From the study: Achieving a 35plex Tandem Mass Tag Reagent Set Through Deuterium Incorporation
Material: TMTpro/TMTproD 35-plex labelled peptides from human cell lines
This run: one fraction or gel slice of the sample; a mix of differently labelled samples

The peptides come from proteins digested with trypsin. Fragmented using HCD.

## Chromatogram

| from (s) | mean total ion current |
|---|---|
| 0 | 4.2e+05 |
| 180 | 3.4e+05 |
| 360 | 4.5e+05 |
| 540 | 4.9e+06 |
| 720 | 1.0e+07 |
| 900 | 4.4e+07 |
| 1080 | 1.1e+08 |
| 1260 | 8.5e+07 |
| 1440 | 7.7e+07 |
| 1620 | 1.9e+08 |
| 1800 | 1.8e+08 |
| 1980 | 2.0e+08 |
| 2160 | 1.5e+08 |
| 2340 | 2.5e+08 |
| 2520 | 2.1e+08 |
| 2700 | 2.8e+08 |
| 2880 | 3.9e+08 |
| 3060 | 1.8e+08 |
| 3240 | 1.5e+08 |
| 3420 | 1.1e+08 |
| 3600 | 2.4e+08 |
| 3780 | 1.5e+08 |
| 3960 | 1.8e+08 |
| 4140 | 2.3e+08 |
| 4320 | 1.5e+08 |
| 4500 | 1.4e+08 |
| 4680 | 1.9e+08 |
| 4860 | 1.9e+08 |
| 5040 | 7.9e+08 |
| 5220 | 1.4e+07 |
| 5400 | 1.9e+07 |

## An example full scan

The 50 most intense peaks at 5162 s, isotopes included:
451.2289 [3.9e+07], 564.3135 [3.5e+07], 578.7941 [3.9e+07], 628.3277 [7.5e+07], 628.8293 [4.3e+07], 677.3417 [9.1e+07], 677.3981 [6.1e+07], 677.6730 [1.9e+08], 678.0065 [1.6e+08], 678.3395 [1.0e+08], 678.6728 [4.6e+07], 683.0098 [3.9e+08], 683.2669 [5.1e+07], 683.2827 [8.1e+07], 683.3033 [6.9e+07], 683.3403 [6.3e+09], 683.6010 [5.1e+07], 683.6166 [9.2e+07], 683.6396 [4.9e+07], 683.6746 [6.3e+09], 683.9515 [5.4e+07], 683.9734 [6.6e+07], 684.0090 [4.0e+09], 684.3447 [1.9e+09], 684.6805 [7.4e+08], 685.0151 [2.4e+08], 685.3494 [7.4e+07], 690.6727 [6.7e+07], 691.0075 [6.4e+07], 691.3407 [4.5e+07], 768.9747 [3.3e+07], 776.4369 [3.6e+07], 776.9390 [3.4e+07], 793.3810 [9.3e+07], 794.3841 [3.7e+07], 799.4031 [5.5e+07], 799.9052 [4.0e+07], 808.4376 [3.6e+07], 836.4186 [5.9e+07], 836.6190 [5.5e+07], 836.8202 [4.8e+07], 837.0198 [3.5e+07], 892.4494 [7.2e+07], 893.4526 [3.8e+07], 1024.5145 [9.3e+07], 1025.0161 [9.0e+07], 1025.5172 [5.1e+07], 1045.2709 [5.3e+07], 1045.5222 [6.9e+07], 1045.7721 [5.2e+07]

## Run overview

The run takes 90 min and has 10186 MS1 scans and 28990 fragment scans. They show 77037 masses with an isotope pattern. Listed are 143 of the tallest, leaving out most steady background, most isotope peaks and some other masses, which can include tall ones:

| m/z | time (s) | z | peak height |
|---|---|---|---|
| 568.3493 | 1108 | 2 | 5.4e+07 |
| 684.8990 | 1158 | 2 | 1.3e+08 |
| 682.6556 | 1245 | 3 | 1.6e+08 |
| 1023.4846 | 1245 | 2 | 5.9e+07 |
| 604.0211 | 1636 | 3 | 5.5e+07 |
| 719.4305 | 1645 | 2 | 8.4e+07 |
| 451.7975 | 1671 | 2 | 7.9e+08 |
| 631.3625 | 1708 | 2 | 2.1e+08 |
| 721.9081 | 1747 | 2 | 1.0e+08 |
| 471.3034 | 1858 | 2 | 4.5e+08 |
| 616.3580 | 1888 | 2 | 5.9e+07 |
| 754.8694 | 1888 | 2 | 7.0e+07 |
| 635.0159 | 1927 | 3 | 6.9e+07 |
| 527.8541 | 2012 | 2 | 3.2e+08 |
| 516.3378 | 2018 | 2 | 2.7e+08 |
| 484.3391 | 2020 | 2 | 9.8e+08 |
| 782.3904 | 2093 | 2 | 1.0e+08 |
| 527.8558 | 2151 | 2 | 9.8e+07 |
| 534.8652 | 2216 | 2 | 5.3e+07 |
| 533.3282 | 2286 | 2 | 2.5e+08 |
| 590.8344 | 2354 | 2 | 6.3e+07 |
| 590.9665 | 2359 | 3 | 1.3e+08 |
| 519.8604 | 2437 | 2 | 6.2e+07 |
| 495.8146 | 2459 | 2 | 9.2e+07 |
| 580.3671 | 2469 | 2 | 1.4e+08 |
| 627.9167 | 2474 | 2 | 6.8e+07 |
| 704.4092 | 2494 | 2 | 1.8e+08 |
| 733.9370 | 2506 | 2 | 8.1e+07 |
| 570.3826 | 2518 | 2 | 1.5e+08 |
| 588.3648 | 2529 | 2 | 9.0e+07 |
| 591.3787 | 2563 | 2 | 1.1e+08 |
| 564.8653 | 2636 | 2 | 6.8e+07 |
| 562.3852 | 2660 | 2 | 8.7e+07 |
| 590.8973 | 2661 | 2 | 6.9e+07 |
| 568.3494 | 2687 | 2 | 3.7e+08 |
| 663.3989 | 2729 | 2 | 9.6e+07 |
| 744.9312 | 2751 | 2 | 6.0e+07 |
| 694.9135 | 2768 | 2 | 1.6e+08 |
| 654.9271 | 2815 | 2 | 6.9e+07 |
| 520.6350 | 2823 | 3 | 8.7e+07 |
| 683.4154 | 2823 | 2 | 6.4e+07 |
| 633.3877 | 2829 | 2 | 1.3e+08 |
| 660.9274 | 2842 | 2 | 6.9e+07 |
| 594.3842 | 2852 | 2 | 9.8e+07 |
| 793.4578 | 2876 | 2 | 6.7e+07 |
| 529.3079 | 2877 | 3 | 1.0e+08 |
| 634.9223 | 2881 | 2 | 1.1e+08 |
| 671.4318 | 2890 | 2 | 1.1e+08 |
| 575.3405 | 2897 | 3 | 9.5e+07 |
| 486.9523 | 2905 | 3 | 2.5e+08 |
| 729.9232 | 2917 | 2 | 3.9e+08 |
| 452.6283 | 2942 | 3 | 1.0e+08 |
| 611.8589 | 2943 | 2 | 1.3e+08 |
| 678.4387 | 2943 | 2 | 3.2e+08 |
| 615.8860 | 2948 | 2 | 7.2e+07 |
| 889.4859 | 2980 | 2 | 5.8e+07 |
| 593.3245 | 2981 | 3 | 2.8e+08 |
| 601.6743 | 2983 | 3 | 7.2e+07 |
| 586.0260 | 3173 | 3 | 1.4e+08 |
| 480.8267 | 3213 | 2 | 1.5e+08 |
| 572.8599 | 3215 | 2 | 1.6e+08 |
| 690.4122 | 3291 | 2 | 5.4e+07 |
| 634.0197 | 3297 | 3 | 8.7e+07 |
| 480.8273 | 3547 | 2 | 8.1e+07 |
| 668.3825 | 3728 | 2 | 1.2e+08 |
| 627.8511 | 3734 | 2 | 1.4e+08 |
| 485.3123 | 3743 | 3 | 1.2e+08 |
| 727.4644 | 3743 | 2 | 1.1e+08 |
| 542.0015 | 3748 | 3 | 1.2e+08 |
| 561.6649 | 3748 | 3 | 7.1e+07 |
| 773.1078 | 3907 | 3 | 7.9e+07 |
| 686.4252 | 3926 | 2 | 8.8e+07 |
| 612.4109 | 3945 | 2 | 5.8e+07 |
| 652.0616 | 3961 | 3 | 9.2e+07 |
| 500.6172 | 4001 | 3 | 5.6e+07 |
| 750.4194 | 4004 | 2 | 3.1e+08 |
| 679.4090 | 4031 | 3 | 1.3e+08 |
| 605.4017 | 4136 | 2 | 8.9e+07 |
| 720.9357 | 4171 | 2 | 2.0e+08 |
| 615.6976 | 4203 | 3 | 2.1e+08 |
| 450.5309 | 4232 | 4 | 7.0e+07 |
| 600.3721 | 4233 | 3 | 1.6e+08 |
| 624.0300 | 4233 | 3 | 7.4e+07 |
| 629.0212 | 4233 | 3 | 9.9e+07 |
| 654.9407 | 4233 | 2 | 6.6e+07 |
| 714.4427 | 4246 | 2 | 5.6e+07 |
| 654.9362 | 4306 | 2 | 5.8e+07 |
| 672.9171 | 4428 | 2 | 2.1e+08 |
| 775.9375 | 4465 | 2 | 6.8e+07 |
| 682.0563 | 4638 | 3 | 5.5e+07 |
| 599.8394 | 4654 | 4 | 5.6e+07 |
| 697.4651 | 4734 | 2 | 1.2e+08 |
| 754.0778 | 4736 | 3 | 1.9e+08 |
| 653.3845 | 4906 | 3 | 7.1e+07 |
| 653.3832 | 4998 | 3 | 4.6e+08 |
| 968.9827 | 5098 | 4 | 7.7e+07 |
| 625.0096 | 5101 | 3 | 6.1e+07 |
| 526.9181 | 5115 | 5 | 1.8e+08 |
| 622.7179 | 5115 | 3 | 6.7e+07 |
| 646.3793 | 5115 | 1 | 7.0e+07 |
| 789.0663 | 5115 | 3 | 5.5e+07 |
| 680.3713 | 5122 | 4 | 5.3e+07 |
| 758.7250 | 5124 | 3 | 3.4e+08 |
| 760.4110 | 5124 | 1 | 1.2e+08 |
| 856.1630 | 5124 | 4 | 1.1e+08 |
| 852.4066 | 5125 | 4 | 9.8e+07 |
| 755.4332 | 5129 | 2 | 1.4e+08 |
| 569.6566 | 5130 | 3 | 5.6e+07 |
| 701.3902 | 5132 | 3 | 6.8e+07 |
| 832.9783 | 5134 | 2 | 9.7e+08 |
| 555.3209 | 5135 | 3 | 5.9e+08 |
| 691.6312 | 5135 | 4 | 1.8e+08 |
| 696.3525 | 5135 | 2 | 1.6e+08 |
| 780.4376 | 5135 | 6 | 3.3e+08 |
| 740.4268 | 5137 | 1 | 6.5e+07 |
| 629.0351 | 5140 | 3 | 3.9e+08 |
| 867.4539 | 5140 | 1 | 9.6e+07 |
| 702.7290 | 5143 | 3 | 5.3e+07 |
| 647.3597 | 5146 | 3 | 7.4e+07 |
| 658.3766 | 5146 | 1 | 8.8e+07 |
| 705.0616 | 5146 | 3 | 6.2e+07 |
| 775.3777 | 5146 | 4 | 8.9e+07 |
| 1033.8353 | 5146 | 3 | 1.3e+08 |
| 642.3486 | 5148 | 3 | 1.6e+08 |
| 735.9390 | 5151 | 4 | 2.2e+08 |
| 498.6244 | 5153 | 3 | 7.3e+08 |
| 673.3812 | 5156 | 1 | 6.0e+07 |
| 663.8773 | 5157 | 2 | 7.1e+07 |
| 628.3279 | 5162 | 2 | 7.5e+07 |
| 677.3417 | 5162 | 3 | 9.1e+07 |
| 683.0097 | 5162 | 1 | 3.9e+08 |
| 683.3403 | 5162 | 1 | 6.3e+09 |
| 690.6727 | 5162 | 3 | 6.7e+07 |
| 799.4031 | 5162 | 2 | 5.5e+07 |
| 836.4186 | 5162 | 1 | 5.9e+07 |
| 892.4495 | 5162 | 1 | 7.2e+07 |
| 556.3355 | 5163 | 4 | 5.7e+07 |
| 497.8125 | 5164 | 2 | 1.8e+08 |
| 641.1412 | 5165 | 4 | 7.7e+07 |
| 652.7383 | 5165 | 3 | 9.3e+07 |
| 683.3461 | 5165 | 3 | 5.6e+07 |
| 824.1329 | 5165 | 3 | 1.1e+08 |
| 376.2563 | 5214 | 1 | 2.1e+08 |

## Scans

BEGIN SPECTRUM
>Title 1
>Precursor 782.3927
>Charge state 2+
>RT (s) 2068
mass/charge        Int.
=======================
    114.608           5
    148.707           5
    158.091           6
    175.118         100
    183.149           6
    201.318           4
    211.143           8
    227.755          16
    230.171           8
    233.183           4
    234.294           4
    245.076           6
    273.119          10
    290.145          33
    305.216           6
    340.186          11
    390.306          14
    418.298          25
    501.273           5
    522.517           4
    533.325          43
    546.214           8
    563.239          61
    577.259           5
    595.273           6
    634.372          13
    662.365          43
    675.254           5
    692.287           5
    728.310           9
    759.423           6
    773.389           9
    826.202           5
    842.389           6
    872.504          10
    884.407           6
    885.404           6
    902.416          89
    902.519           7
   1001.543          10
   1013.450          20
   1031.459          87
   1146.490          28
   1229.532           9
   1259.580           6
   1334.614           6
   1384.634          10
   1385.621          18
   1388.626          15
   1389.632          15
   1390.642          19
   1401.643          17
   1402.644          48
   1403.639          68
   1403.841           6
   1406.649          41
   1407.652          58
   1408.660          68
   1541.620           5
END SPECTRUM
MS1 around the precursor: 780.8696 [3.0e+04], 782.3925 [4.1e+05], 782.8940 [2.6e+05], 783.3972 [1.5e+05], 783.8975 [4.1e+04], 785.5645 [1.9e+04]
Labelled peaks: 175.118 -> y1, 290.145 -> y2, 563.239 -> y5, 692.287 -> y6, 902.416 -> y8, 1031.459 -> y9, 1146.490 -> y10, 418.298 -> b1, 533.325 -> b2, 662.365 -> b3, 759.423 -> b4, 872.504 -> b5, 1001.543 -> b6, 158.091 -> y1-17, 273.119 -> y2-17, 546.214 -> y5-17, 675.254 -> y6-17, 884.407 -> y8-18, 1013.450 -> y9-18, 390.306 -> a1, 634.372 -> a3, 773.389 -> parent-18^2, 183.149 -> PL-28 internal, 211.143 -> PL internal, 245.076 -> DE internal, 340.186 -> EPL internal, 305.216 -> cleaved tag, 885.404 -> y8-18+i
Leading candidate: (tmtpro)-IDEPLEGSEDR
Conf.: very high, 99%
Source protein: Heterogeneous nuclear ribonucleoprotein K (HNRNPK, P61978)

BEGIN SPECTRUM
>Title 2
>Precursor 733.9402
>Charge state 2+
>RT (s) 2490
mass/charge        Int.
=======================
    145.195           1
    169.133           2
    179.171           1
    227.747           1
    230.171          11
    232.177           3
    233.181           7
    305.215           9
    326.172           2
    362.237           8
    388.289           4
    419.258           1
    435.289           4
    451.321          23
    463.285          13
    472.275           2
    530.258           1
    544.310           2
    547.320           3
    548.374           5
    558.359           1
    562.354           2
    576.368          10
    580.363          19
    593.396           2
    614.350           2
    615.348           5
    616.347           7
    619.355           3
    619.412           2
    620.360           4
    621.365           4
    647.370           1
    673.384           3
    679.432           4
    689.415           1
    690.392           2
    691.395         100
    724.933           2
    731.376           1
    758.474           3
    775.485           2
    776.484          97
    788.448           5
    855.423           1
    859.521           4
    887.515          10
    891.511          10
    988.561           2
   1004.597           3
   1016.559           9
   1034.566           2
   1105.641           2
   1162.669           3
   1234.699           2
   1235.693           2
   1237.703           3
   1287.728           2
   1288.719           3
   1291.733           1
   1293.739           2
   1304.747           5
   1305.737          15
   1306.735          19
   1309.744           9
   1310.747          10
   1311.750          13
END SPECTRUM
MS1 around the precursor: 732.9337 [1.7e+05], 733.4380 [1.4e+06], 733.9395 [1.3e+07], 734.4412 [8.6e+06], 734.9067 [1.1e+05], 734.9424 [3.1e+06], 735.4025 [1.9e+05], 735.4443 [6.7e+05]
Labelled peaks: 451.321 -> y1, 580.363 -> y2, 679.432 -> y3, 776.484 -> y4, 891.511 -> y5, 1004.597 -> y6, 1105.641 -> y7, 362.237 -> b1, 463.285 -> b2, 576.368 -> b3, 691.395 -> b4, 788.448 -> b5, 887.515 -> b6, 1016.559 -> b7, 562.354 -> y2-18, 758.474 -> y4-18, 558.359 -> b3-18, 673.384 -> b4-18, 435.289 -> a2, 548.374 -> a3, 859.521 -> a6, 988.561 -> a7, 724.933 -> parent-18^2, 326.172 -> LDP internal, 305.215 -> cleaved tag
Leading candidate: (tmtpro)-GTLDPVEK(tmtpro)
Conf.: very high, 99%
Source protein: Heat shock cognate 71 kDa protein (HSPA8, P11142)

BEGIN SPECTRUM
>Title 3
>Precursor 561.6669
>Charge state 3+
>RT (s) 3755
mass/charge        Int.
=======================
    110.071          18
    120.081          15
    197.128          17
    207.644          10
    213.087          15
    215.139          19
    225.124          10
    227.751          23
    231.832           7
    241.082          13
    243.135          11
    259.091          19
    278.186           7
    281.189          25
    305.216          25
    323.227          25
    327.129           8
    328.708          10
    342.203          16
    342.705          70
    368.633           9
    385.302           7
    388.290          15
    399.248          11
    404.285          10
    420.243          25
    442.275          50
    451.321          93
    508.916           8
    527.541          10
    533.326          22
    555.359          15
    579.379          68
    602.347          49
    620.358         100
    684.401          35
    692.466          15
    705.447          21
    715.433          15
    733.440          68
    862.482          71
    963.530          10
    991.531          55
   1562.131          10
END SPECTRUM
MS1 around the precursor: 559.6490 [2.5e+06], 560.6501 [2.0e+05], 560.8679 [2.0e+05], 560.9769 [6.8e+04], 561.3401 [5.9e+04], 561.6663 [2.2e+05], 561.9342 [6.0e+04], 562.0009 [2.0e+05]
Labelled peaks: 451.321 -> y1, 579.379 -> y2, 692.466 -> y3, 420.243 -> b1, 533.326 -> b2, 620.358 -> b3, 733.440 -> b4, 862.482 -> b5, 991.531 -> b6, 602.347 -> b3-18, 715.433 -> b4-18, 705.447 -> a4, 963.530 -> a6, 215.139 -> LE-28 internal, 225.124 -> LE-18 internal, 241.082 -> EE-18 internal, 243.135 -> LE internal, 259.091 -> EE internal, 305.216 -> cleaved tag
Leading candidate: (tmtpro)-DLSLEEIQK(tmtpro)
Conf.: very high, 99%
Source protein: Stathmin (STMN1, P16949) (or a close relative)

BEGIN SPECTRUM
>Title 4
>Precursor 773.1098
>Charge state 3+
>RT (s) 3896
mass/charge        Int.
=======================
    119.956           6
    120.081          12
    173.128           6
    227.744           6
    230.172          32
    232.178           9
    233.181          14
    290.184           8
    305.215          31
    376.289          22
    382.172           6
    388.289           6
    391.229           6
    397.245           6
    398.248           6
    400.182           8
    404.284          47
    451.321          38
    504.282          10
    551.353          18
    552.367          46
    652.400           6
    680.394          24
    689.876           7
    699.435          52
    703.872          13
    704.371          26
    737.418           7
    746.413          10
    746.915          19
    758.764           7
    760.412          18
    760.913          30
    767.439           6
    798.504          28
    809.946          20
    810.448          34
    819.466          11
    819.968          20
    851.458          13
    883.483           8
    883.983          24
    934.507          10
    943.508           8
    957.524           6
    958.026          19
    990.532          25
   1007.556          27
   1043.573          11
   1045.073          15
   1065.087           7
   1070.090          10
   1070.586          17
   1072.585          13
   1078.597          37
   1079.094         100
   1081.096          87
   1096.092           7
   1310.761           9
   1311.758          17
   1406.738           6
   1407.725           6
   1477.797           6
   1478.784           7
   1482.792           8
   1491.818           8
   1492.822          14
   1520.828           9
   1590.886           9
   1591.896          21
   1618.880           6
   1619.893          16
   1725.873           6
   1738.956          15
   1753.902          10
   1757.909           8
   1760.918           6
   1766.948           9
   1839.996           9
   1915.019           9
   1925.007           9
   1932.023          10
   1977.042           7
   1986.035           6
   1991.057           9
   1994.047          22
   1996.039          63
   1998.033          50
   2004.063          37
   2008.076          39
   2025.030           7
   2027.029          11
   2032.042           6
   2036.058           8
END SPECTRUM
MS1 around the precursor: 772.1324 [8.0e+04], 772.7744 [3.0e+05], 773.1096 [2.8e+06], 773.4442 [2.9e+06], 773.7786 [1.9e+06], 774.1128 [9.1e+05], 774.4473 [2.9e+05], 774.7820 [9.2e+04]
Labelled peaks: 451.321 -> y1, 552.367 -> y2, 699.435 -> y3, 798.504 -> y4, 1310.761 -> y9, 819.466 -> y12^2, 1766.948 -> y13, 883.983 -> y13^2, 957.524 -> y14^2, 404.284 -> b1, 551.353 -> b2, 680.394 -> b3, 737.418 -> b4, 851.458 -> b5, 1007.556 -> b6, 504.282 -> b6^2, 1406.738 -> b10, 703.872 -> b10^2, 760.412 -> b11^2, 1618.880 -> b12, 809.946 -> b12^2, 883.483 -> b13^2, 990.532 -> b6-17, 376.289 -> a1, 652.400 -> a3, 1590.886 -> a12, 767.439 -> parent-17^3, 400.182 -> PTNS internal, 120.081 -> Imm-F, 305.215 -> cleaved tag, 760.913 -> b11^2+i, 810.448 -> b12^2+i, 819.968 -> y12^2+i
Leading candidate: (tmtpro)-VFEGNRPTNSIVFTK(tmtpro)
Conf.: very high, 99%
Source protein: Glucose-6-phosphate isomerase (GPI, P06744)

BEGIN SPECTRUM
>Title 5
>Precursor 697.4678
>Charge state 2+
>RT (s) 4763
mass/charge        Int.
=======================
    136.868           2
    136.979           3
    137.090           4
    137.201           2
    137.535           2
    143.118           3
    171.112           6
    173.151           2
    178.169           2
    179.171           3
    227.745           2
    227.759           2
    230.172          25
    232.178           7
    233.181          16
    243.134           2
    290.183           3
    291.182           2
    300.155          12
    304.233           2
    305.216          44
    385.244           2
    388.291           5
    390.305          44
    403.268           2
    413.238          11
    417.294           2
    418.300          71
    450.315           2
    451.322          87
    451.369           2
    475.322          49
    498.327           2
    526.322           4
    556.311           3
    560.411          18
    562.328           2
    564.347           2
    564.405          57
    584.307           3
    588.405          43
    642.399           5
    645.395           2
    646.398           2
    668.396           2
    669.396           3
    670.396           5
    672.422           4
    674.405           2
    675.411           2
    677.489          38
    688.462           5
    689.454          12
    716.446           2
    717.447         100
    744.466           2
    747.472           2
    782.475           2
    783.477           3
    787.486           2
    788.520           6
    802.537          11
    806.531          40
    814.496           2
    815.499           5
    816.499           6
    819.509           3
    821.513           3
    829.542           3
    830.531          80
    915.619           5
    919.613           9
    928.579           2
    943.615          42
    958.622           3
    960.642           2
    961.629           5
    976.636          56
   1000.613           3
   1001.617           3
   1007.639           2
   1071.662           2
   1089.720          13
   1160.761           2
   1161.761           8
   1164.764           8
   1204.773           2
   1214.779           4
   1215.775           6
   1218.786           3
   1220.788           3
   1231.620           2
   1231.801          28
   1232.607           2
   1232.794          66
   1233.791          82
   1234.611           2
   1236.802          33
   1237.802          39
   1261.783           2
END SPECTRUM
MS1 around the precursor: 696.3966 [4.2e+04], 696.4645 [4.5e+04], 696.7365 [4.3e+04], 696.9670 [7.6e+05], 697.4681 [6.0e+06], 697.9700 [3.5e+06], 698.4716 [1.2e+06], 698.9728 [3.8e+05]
Labelled peaks: 451.322 -> y1, 564.405 -> y2, 677.489 -> y3, 806.531 -> y4, 919.613 -> y5, 976.636 -> y6, 418.300 -> b1, 475.322 -> b2, 588.405 -> b3, 717.447 -> b4, 830.531 -> b5, 943.615 -> b6, 788.520 -> y4-18, 958.622 -> y6-18, 390.305 -> a1, 560.411 -> a3, 689.454 -> a4, 802.537 -> a5, 915.619 -> a6, 688.462 -> parent-18^2, 143.118 -> GI-28 internal, 171.112 -> GI internal, 243.134 -> IE internal, 300.155 -> GIE internal, 413.238 -> GIEI internal, 305.216 -> cleaved tag
Leading candidate: (tmtpro)-IGIEIIK(tmtpro)
Conf.: very high, 99%
Source protein: 60 kDa heat shock protein, mitochondrial (HSPD1, P10809)

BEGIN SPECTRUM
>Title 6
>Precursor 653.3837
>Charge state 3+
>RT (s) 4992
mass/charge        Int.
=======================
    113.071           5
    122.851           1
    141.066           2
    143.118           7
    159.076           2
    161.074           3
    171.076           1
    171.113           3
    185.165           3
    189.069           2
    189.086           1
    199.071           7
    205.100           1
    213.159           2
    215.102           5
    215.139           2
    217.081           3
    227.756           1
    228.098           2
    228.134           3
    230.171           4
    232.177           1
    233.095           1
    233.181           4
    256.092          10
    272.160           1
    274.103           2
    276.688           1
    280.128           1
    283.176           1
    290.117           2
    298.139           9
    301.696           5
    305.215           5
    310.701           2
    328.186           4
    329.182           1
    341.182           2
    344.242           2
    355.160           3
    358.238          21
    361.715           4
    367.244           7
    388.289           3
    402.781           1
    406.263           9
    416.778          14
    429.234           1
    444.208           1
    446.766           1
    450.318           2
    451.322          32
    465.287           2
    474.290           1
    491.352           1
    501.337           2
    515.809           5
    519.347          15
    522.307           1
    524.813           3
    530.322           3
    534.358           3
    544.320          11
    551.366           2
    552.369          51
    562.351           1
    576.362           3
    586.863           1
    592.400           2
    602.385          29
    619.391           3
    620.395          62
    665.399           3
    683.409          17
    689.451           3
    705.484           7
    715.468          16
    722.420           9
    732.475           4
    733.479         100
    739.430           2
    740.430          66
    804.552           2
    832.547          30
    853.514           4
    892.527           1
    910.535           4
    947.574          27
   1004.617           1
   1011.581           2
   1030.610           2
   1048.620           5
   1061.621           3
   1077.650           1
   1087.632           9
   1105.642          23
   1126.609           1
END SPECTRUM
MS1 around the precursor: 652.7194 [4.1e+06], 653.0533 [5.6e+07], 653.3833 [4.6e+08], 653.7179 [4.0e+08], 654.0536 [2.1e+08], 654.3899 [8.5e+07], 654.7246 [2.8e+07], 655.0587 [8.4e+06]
Labelled peaks: 451.322 -> y1, 552.369 -> y2, 276.688 -> y2^2, 683.409 -> y3, 740.430 -> y4, 853.514 -> y5, 910.535 -> y6, 1011.581 -> y7, 1126.609 -> y8, 406.263 -> b1, 519.347 -> b2, 620.395 -> b3, 733.479 -> b4, 832.547 -> b5, 947.574 -> b6, 1048.620 -> b7, 1105.642 -> b8, 534.358 -> y2-18, 665.399 -> y3-18, 722.420 -> y4-18, 361.715 -> y4-18^2, 892.527 -> y6-18, 446.766 -> y6-18^2, 501.337 -> b2-18, 602.385 -> b3-18, 715.468 -> b4-18, 1030.610 -> b7-18, 1087.632 -> b8-18, 491.352 -> a2, 592.400 -> a3, 705.484 -> a4, 804.552 -> a5, 1077.650 -> a8, 141.066 -> TG-18 internal, 143.118 -> GI-28 internal, 159.076 -> TG internal, 161.074 -> GM-28 internal, 171.113 -> GI internal, 185.165 -> IV-28 internal, 189.069 -> GM internal, 189.086 -> DT-28 internal, 199.071 -> DT-18 internal, 205.100 -> MT-28 internal, 213.159 -> IV internal, 215.102 -> VD internal, 215.139 -> LT internal, 217.081 -> DT internal, 228.134 -> GIG internal, 233.095 -> MT internal, 256.092 -> DTG-18 internal, 272.160 -> TGI internal, 274.103 -> DTG internal, 290.117 -> GMT internal, 328.186 -> IVD internal, 329.182 -> TGIG internal, 429.234 -> TIVD internal, 305.215 -> cleaved tag
Leading candidate: (tmtpro)-TLTIVDTGIGMTK(tmtpro)
Conf.: low, 45%
Not ruled out: (tmtpro)-TLTLVDTGIGMTK(tmtpro) - low, 45%
The sequence fits with Ile and with Leu.
Source protein: Heat shock protein HSP 90-beta (HSP90AB1, P08238) (or a close relative)

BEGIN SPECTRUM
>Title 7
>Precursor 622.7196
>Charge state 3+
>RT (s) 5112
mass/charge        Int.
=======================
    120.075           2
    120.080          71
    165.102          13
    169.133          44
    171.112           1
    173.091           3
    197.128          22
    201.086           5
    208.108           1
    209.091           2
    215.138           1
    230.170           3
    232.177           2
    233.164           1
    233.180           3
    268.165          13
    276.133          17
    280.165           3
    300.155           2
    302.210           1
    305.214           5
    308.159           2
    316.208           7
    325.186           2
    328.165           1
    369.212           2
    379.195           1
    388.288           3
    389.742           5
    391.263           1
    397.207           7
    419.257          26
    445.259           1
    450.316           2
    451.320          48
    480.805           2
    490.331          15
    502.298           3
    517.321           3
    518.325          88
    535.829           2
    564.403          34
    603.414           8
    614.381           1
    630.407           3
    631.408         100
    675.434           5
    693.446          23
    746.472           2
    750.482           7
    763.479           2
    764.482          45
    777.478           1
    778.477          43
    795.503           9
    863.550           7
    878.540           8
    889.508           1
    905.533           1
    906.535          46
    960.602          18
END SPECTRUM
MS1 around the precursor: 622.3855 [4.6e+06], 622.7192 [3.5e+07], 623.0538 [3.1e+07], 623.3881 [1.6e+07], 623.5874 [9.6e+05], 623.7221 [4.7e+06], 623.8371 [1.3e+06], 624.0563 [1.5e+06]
Labelled peaks: 451.320 -> y1, 564.403 -> y2, 693.446 -> y3, 764.482 -> y4, 863.550 -> y5, 960.602 -> y6, 480.805 -> y6^2, 419.257 -> b1, 518.325 -> b2, 631.408 -> b3, 778.477 -> b4, 906.535 -> b5, 675.434 -> y3-18, 746.472 -> y4-18, 535.829 -> y7-18^2, 614.381 -> b3-17, 889.508 -> b5-17, 391.263 -> a1, 490.331 -> a2, 603.414 -> a3, 750.482 -> a4, 878.540 -> a5, 169.133 -> PV-28 internal, 171.112 -> VA internal, 173.091 -> AE-28 internal, 197.128 -> PV internal, 201.086 -> AE internal, 268.165 -> PVA internal, 276.133 -> FQ internal, 300.155 -> VAE internal, 325.186 -> QPV internal, 397.207 -> PVAE internal, 120.080 -> Imm-F, 305.214 -> cleaved tag
Leading candidate: (tmtpro)-NVIFQPVAELK(tmtpro)
Conf.: very high, 99%
Source protein: ATP-dependent 6-phosphofructokinase, platelet type (PFKP, Q01813)

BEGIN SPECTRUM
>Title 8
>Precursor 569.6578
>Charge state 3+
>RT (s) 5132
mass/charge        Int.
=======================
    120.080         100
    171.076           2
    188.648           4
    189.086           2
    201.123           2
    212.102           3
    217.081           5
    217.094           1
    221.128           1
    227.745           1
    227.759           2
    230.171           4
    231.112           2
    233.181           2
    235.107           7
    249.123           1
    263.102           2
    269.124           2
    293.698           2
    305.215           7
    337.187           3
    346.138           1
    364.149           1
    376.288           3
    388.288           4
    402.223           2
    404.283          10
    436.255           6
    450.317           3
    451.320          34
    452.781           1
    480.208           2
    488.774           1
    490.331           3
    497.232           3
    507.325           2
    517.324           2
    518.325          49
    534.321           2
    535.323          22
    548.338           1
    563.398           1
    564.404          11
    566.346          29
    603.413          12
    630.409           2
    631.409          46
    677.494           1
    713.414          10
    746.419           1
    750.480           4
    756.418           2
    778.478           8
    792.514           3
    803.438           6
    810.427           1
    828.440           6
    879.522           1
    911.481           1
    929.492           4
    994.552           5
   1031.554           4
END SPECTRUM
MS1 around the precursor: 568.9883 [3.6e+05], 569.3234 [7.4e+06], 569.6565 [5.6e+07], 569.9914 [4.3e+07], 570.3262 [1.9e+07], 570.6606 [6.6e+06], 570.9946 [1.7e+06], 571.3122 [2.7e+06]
Labelled peaks: 451.320 -> y1, 566.346 -> y2, 713.414 -> y3, 828.440 -> y4, 929.492 -> y5, 404.283 -> b1, 518.325 -> b2, 631.409 -> b3, 778.478 -> b4, 879.522 -> b5, 994.552 -> b6, 548.338 -> y2-18, 810.427 -> y4-18, 911.481 -> y5-18, 376.288 -> a1, 490.331 -> a2, 603.413 -> a3, 750.480 -> a4, 189.086 -> TD-28 internal, 217.081 -> TD internal, 221.128 -> FT-28 internal, 231.112 -> FT-18 internal, 235.107 -> DF-28 internal, 249.123 -> FT internal, 263.102 -> DF internal, 346.138 -> FTD-18 internal, 364.149 -> FTD internal, 120.080 -> Imm-F, 305.215 -> cleaved tag
Leading candidate: (tmtpro)-VNLFTDFDK(tmtpro)
Conf.: very high, 99%
Source protein: Eukaryotic translation initiation factor 3 subunit B (EIF3B, P55884)

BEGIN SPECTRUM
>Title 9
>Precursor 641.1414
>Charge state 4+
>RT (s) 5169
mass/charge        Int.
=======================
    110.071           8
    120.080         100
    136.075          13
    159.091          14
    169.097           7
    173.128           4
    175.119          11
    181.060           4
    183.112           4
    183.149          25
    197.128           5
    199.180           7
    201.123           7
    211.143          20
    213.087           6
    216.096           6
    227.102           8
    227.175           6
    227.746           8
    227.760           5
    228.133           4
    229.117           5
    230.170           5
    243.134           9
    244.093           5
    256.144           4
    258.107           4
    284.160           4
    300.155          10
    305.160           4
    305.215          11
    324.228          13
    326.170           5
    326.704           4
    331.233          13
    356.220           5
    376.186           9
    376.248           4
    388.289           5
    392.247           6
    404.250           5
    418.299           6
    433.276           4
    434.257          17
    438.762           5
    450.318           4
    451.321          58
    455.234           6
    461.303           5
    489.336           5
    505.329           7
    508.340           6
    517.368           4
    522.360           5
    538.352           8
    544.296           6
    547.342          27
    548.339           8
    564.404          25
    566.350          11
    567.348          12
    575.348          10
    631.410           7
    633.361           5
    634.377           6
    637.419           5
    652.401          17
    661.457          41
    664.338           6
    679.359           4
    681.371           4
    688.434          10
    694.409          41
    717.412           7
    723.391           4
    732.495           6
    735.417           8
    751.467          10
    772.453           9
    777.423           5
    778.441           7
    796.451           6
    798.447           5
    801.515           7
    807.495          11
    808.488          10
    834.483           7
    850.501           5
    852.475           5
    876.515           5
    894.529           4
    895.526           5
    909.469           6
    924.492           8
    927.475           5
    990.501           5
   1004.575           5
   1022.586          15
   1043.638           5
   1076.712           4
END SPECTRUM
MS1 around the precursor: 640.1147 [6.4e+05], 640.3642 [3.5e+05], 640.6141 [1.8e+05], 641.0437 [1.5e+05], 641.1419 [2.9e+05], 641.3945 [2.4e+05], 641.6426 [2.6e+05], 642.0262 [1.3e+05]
Labelled peaks: 451.321 -> y1, 564.404 -> y2, 661.457 -> y3, 331.233 -> y3^2, 732.495 -> y4, 434.257 -> b1, 547.342 -> b2, 694.409 -> b3, 807.495 -> b4, 894.529 -> b5, 1022.586 -> b6, 876.515 -> b5-18, 1004.575 -> b6-18, 324.228 -> PIL internal, 356.220 -> LLE internal, 120.080 -> Imm-F, 305.215 -> cleaved tag
Leading candidate: (tmtpro)-EIFLSQPILLELEAPLK(tmtpro)
Conf.: very high, 99%
Source protein: Serine/threonine-protein phosphatase PP1-alpha catalytic subunit (PPP1CA, P62136) (or a close relative)

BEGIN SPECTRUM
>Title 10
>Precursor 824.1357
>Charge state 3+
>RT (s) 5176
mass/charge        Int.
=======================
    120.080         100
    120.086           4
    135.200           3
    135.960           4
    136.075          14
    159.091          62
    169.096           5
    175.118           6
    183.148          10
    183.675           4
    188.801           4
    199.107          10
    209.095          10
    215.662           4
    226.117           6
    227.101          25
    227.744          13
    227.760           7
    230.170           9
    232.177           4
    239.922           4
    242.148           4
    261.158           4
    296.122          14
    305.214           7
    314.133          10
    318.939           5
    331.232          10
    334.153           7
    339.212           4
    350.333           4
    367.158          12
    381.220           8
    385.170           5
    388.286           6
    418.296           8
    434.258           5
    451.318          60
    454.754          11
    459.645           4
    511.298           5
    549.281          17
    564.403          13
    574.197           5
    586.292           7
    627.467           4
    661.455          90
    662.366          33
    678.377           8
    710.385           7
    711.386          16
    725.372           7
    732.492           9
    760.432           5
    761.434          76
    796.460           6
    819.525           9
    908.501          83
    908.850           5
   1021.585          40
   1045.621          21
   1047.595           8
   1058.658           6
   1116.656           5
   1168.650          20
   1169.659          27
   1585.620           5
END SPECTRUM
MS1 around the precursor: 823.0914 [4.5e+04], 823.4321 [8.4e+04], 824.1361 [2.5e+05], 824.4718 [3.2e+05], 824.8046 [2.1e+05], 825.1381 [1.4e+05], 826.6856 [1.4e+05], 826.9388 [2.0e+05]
Labelled peaks: 451.318 -> y1, 564.403 -> y2, 661.455 -> y3, 331.232 -> y3^2, 732.492 -> y4, 819.525 -> y5, 1045.621 -> y7, 1116.656 -> y8, 434.258 -> b1, 549.281 -> b2, 662.366 -> b3, 761.434 -> b4, 908.501 -> b5, 1021.585 -> b6, 1168.650 -> b7, 169.096 -> AP internal, 199.107 -> PE-28 internal, 227.101 -> PE internal, 261.158 -> FI internal, 296.122 -> PES-18 internal, 314.133 -> PES internal, 334.153 -> FW internal, 385.170 -> APES internal, 120.080 -> Imm-F, 159.091 -> Imm-W, 305.214 -> cleaved tag, 1169.659 -> b7+i
Leading candidate: (tmtpro)-EDLVFIFWAPESAPLK(tmtpro)
Conf.: very high, 99%
Source protein: Cofilin-1 (CFL1, P23528) (or a close relative)

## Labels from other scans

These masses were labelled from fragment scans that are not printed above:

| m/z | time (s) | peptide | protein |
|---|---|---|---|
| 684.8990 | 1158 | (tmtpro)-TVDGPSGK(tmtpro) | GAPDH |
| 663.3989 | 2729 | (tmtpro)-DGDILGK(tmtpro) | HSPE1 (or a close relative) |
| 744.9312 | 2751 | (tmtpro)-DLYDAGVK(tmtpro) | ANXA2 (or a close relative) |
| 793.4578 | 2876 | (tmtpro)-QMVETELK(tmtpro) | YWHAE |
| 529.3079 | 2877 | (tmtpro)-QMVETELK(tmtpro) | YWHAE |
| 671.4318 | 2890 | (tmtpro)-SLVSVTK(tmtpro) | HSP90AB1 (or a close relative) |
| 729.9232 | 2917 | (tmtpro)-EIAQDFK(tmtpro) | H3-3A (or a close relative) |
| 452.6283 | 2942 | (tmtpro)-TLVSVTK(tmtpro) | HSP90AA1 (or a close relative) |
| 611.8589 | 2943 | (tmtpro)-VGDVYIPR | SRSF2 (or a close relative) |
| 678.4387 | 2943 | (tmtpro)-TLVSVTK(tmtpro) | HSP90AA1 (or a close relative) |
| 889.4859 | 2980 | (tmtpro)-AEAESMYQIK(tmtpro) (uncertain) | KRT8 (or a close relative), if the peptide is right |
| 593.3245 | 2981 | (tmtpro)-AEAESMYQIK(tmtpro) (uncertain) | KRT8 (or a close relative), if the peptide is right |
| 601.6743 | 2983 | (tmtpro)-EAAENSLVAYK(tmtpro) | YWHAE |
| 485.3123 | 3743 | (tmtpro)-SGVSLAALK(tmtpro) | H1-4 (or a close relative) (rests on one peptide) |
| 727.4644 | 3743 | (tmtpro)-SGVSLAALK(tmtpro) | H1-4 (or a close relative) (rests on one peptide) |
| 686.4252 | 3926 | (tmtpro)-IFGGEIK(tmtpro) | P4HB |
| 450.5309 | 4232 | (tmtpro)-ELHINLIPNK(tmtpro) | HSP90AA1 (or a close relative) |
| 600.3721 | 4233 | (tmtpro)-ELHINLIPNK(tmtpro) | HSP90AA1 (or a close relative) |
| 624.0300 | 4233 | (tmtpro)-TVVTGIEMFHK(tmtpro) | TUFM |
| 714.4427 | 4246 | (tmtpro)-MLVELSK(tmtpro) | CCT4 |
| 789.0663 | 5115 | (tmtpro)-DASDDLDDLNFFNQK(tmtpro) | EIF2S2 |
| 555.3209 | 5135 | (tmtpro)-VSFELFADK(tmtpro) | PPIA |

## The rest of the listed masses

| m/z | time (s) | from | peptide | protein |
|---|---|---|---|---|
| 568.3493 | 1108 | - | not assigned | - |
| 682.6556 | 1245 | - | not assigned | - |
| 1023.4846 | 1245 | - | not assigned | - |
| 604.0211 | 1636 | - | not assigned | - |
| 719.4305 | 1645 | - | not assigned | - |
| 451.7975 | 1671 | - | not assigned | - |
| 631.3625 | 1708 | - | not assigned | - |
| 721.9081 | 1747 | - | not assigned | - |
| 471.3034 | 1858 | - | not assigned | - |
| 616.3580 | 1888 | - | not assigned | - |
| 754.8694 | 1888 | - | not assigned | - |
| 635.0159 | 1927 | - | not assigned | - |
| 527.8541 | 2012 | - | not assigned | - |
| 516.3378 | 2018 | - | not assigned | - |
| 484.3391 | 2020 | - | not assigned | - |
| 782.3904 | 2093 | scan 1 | (tmtpro)-IDEPLEGSEDR | HNRNPK |
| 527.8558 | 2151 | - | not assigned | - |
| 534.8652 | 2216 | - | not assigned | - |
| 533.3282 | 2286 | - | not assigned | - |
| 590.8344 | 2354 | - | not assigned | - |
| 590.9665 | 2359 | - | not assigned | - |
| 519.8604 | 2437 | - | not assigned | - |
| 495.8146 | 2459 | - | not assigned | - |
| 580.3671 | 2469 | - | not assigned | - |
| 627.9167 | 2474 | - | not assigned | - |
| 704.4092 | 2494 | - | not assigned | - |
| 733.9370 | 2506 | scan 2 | (tmtpro)-GTLDPVEK(tmtpro) | HSPA8 |
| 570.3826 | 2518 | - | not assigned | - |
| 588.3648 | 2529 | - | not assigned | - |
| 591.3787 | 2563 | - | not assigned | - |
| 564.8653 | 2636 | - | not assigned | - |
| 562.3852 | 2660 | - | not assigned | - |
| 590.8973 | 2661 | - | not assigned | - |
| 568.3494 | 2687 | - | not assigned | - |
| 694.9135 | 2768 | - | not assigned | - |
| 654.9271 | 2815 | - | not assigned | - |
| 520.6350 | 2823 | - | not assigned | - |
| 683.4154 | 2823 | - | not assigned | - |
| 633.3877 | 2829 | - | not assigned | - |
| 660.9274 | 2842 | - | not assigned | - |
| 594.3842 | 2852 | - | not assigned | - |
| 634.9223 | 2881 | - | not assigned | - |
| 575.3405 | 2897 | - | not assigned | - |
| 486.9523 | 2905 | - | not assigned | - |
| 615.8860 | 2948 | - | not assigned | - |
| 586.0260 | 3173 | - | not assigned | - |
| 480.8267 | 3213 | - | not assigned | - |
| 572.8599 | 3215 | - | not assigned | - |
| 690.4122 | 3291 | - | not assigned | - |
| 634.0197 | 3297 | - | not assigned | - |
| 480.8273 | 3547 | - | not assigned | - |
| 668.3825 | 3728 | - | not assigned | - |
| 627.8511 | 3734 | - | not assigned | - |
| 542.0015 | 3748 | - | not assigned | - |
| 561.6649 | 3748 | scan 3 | (tmtpro)-DLSLEEIQK(tmtpro) | STMN1 (or a close relative) |
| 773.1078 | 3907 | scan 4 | (tmtpro)-VFEGNRPTNSIVFTK(tmtpro) | GPI |
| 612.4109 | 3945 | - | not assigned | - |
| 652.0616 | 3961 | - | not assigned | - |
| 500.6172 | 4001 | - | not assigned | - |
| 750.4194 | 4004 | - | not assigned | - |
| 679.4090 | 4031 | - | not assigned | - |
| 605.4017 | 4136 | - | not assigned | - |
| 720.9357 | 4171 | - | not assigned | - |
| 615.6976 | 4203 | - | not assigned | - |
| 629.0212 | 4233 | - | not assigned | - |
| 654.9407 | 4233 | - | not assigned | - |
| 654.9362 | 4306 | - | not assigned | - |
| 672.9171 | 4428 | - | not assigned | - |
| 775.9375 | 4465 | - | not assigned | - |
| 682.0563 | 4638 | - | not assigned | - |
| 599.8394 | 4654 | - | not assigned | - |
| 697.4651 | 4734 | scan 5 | (tmtpro)-IGIEIIK(tmtpro) | HSPD1 |
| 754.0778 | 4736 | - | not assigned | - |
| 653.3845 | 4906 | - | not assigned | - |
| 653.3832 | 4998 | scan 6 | (tmtpro)-TLTIVDTGIGMTK(tmtpro) (I or L uncertain) | HSP90AB1 (or a close relative) |
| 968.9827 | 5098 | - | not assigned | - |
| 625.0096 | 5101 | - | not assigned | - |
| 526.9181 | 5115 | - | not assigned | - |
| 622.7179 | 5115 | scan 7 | (tmtpro)-NVIFQPVAELK(tmtpro) | PFKP |
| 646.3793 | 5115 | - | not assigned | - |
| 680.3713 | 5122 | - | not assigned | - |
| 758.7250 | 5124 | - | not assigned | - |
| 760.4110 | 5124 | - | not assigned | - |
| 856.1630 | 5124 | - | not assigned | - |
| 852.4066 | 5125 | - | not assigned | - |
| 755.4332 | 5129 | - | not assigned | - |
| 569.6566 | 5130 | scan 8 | (tmtpro)-VNLFTDFDK(tmtpro) | EIF3B |
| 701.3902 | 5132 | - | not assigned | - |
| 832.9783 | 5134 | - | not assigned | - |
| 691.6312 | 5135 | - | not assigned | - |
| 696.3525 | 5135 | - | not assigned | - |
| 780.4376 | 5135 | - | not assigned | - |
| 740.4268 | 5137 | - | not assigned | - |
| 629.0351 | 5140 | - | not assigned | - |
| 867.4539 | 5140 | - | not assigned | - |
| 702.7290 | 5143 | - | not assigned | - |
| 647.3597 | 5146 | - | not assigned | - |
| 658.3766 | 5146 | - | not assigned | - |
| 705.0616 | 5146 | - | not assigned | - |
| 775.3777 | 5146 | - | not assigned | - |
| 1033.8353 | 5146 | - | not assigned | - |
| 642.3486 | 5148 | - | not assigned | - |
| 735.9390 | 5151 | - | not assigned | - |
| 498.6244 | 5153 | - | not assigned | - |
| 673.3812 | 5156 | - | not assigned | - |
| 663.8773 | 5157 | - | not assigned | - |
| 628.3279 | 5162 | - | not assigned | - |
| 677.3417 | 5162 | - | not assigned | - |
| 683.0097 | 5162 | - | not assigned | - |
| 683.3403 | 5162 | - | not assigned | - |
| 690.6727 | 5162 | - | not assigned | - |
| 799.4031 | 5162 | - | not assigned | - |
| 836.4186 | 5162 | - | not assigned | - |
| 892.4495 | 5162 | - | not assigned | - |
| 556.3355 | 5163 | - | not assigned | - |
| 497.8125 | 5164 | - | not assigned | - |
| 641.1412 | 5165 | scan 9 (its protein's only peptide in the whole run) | (tmtpro)-EIFLSQPILLELEAPLK(tmtpro) | PPP1CA (or a close relative) (rests on one peptide) |
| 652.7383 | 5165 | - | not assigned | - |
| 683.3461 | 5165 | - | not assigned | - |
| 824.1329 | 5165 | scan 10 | (tmtpro)-EDLVFIFWAPESAPLK(tmtpro) | CFL1 (or a close relative) |
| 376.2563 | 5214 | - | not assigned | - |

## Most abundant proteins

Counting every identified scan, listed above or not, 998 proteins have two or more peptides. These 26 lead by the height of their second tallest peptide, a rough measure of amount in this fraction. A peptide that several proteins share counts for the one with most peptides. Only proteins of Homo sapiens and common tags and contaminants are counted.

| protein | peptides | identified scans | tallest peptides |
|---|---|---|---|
| Heat shock protein HSP 90-beta (HSP90AB1, P08238) | 21 | 56 | 4.6e+08 1.1e+08 3.7e+07 |
| Glyceraldehyde-3-phosphate dehydrogenase (GAPDH, P04406) | 8 | 17 | 1.3e+08 7.3e+07 1.5e+07 |
| 14-3-3 protein epsilon (YWHAE, P62258) | 9 | 14 | 1.4e+09 7.2e+07 6.7e+07 |
| Heat shock protein HSP 90-alpha (HSP90AA1, P07900) | 9 | 13 | 1.0e+08 7.0e+07 5.1e+07 |
| Cofilin-1 (CFL1, P23528) | 3 | 9 | 1.1e+08 3.9e+07 2.2e+07 |
| Heat shock cognate 71 kDa protein (HSPA8, P11142) | 10 | 15 | 8.1e+07 3.6e+07 2.2e+06 |
| Glucose-6-phosphate isomerase (GPI, P06744) | 4 | 7 | 7.9e+07 3.3e+07 1.9e+06 |
| Elongation factor Tu, mitochondrial (TUFM, P49411) | 7 | 13 | 7.4e+07 3.1e+07 1.8e+07 |
| GTP-binding nuclear protein Ran (RAN, P62826) | 2 | 3 | 7.6e+07 3.1e+07 |
| Heterogeneous nuclear ribonucleoprotein K (HNRNPK, P61978) | 6 | 13 | 1.0e+08 2.3e+07 6.0e+05 |
| Protein disulfide-isomerase (P4HB, P07237) | 10 | 14 | 8.8e+07 1.9e+07 4.9e+06 |
| A-kinase anchor protein 12 (AKAP12, Q02952) | 10 | 14 | 2.9e+07 1.8e+07 4.4e+06 |
| ATP synthase F(1) complex subunit alpha, mitochondrial (ATP5F1A, P25705) | 2 | 13 | 2.5e+07 1.8e+07 |
| Splicing factor 3B subunit 3 (SF3B3, Q15393) | 6 | 10 | 2.1e+07 1.8e+07 3.0e+06 |
| Serine hydroxymethyltransferase, mitochondrial (SHMT2, P34897) | 3 | 3 | 2.6e+07 1.7e+07 3.1e+05 |
| 60 kDa heat shock protein, mitochondrial (HSPD1, P10809) | 8 | 11 | 1.2e+08 1.6e+07 6.5e+06 |
| Staphylococcal nuclease domain-containing protein 1 (SND1, Q7KZF4) | 6 | 6 | 2.1e+07 1.6e+07 1.2e+07 |
| Endoplasmin (HSP90B1, P14625) | 12 | 17 | 2.1e+07 1.5e+07 2.3e+06 |
| Heat shock 70 kDa protein 1A (HSPA1A, P0DMV8) | 8 | 10 | 3.0e+07 1.5e+07 3.4e+06 |
| Polyadenylate-binding protein 1 (PABPC1, P11940) | 8 | 10 | 1.7e+07 1.4e+07 4.7e+06 |
| Histone H2B type 3-B (H2BC26, Q8N257) (or a close relative) | 4 | 9 | 5.0e+08 1.4e+07 1.2e+07 |
| Stress-induced-phosphoprotein 1 (STIP1, P31948) | 6 | 6 | 4.9e+07 1.4e+07 4.3e+05 |
| Albumin (ALB, P02769, Bos taurus), a common contaminant | 7 | 9 | 1.9e+07 1.3e+07 7.5e+06 |
| Calnexin (CANX, P27824) | 7 | 8 | 3.8e+07 1.3e+07 1.1e+06 |
| Transitional endoplasmic reticulum ATPase (VCP, P55072) | 7 | 7 | 1.7e+07 1.3e+07 2.5e+06 |
| Annexin A1 (ANXA1, P04083) | 5 | 5 | 4.6e+07 1.3e+07 7.0e+05 |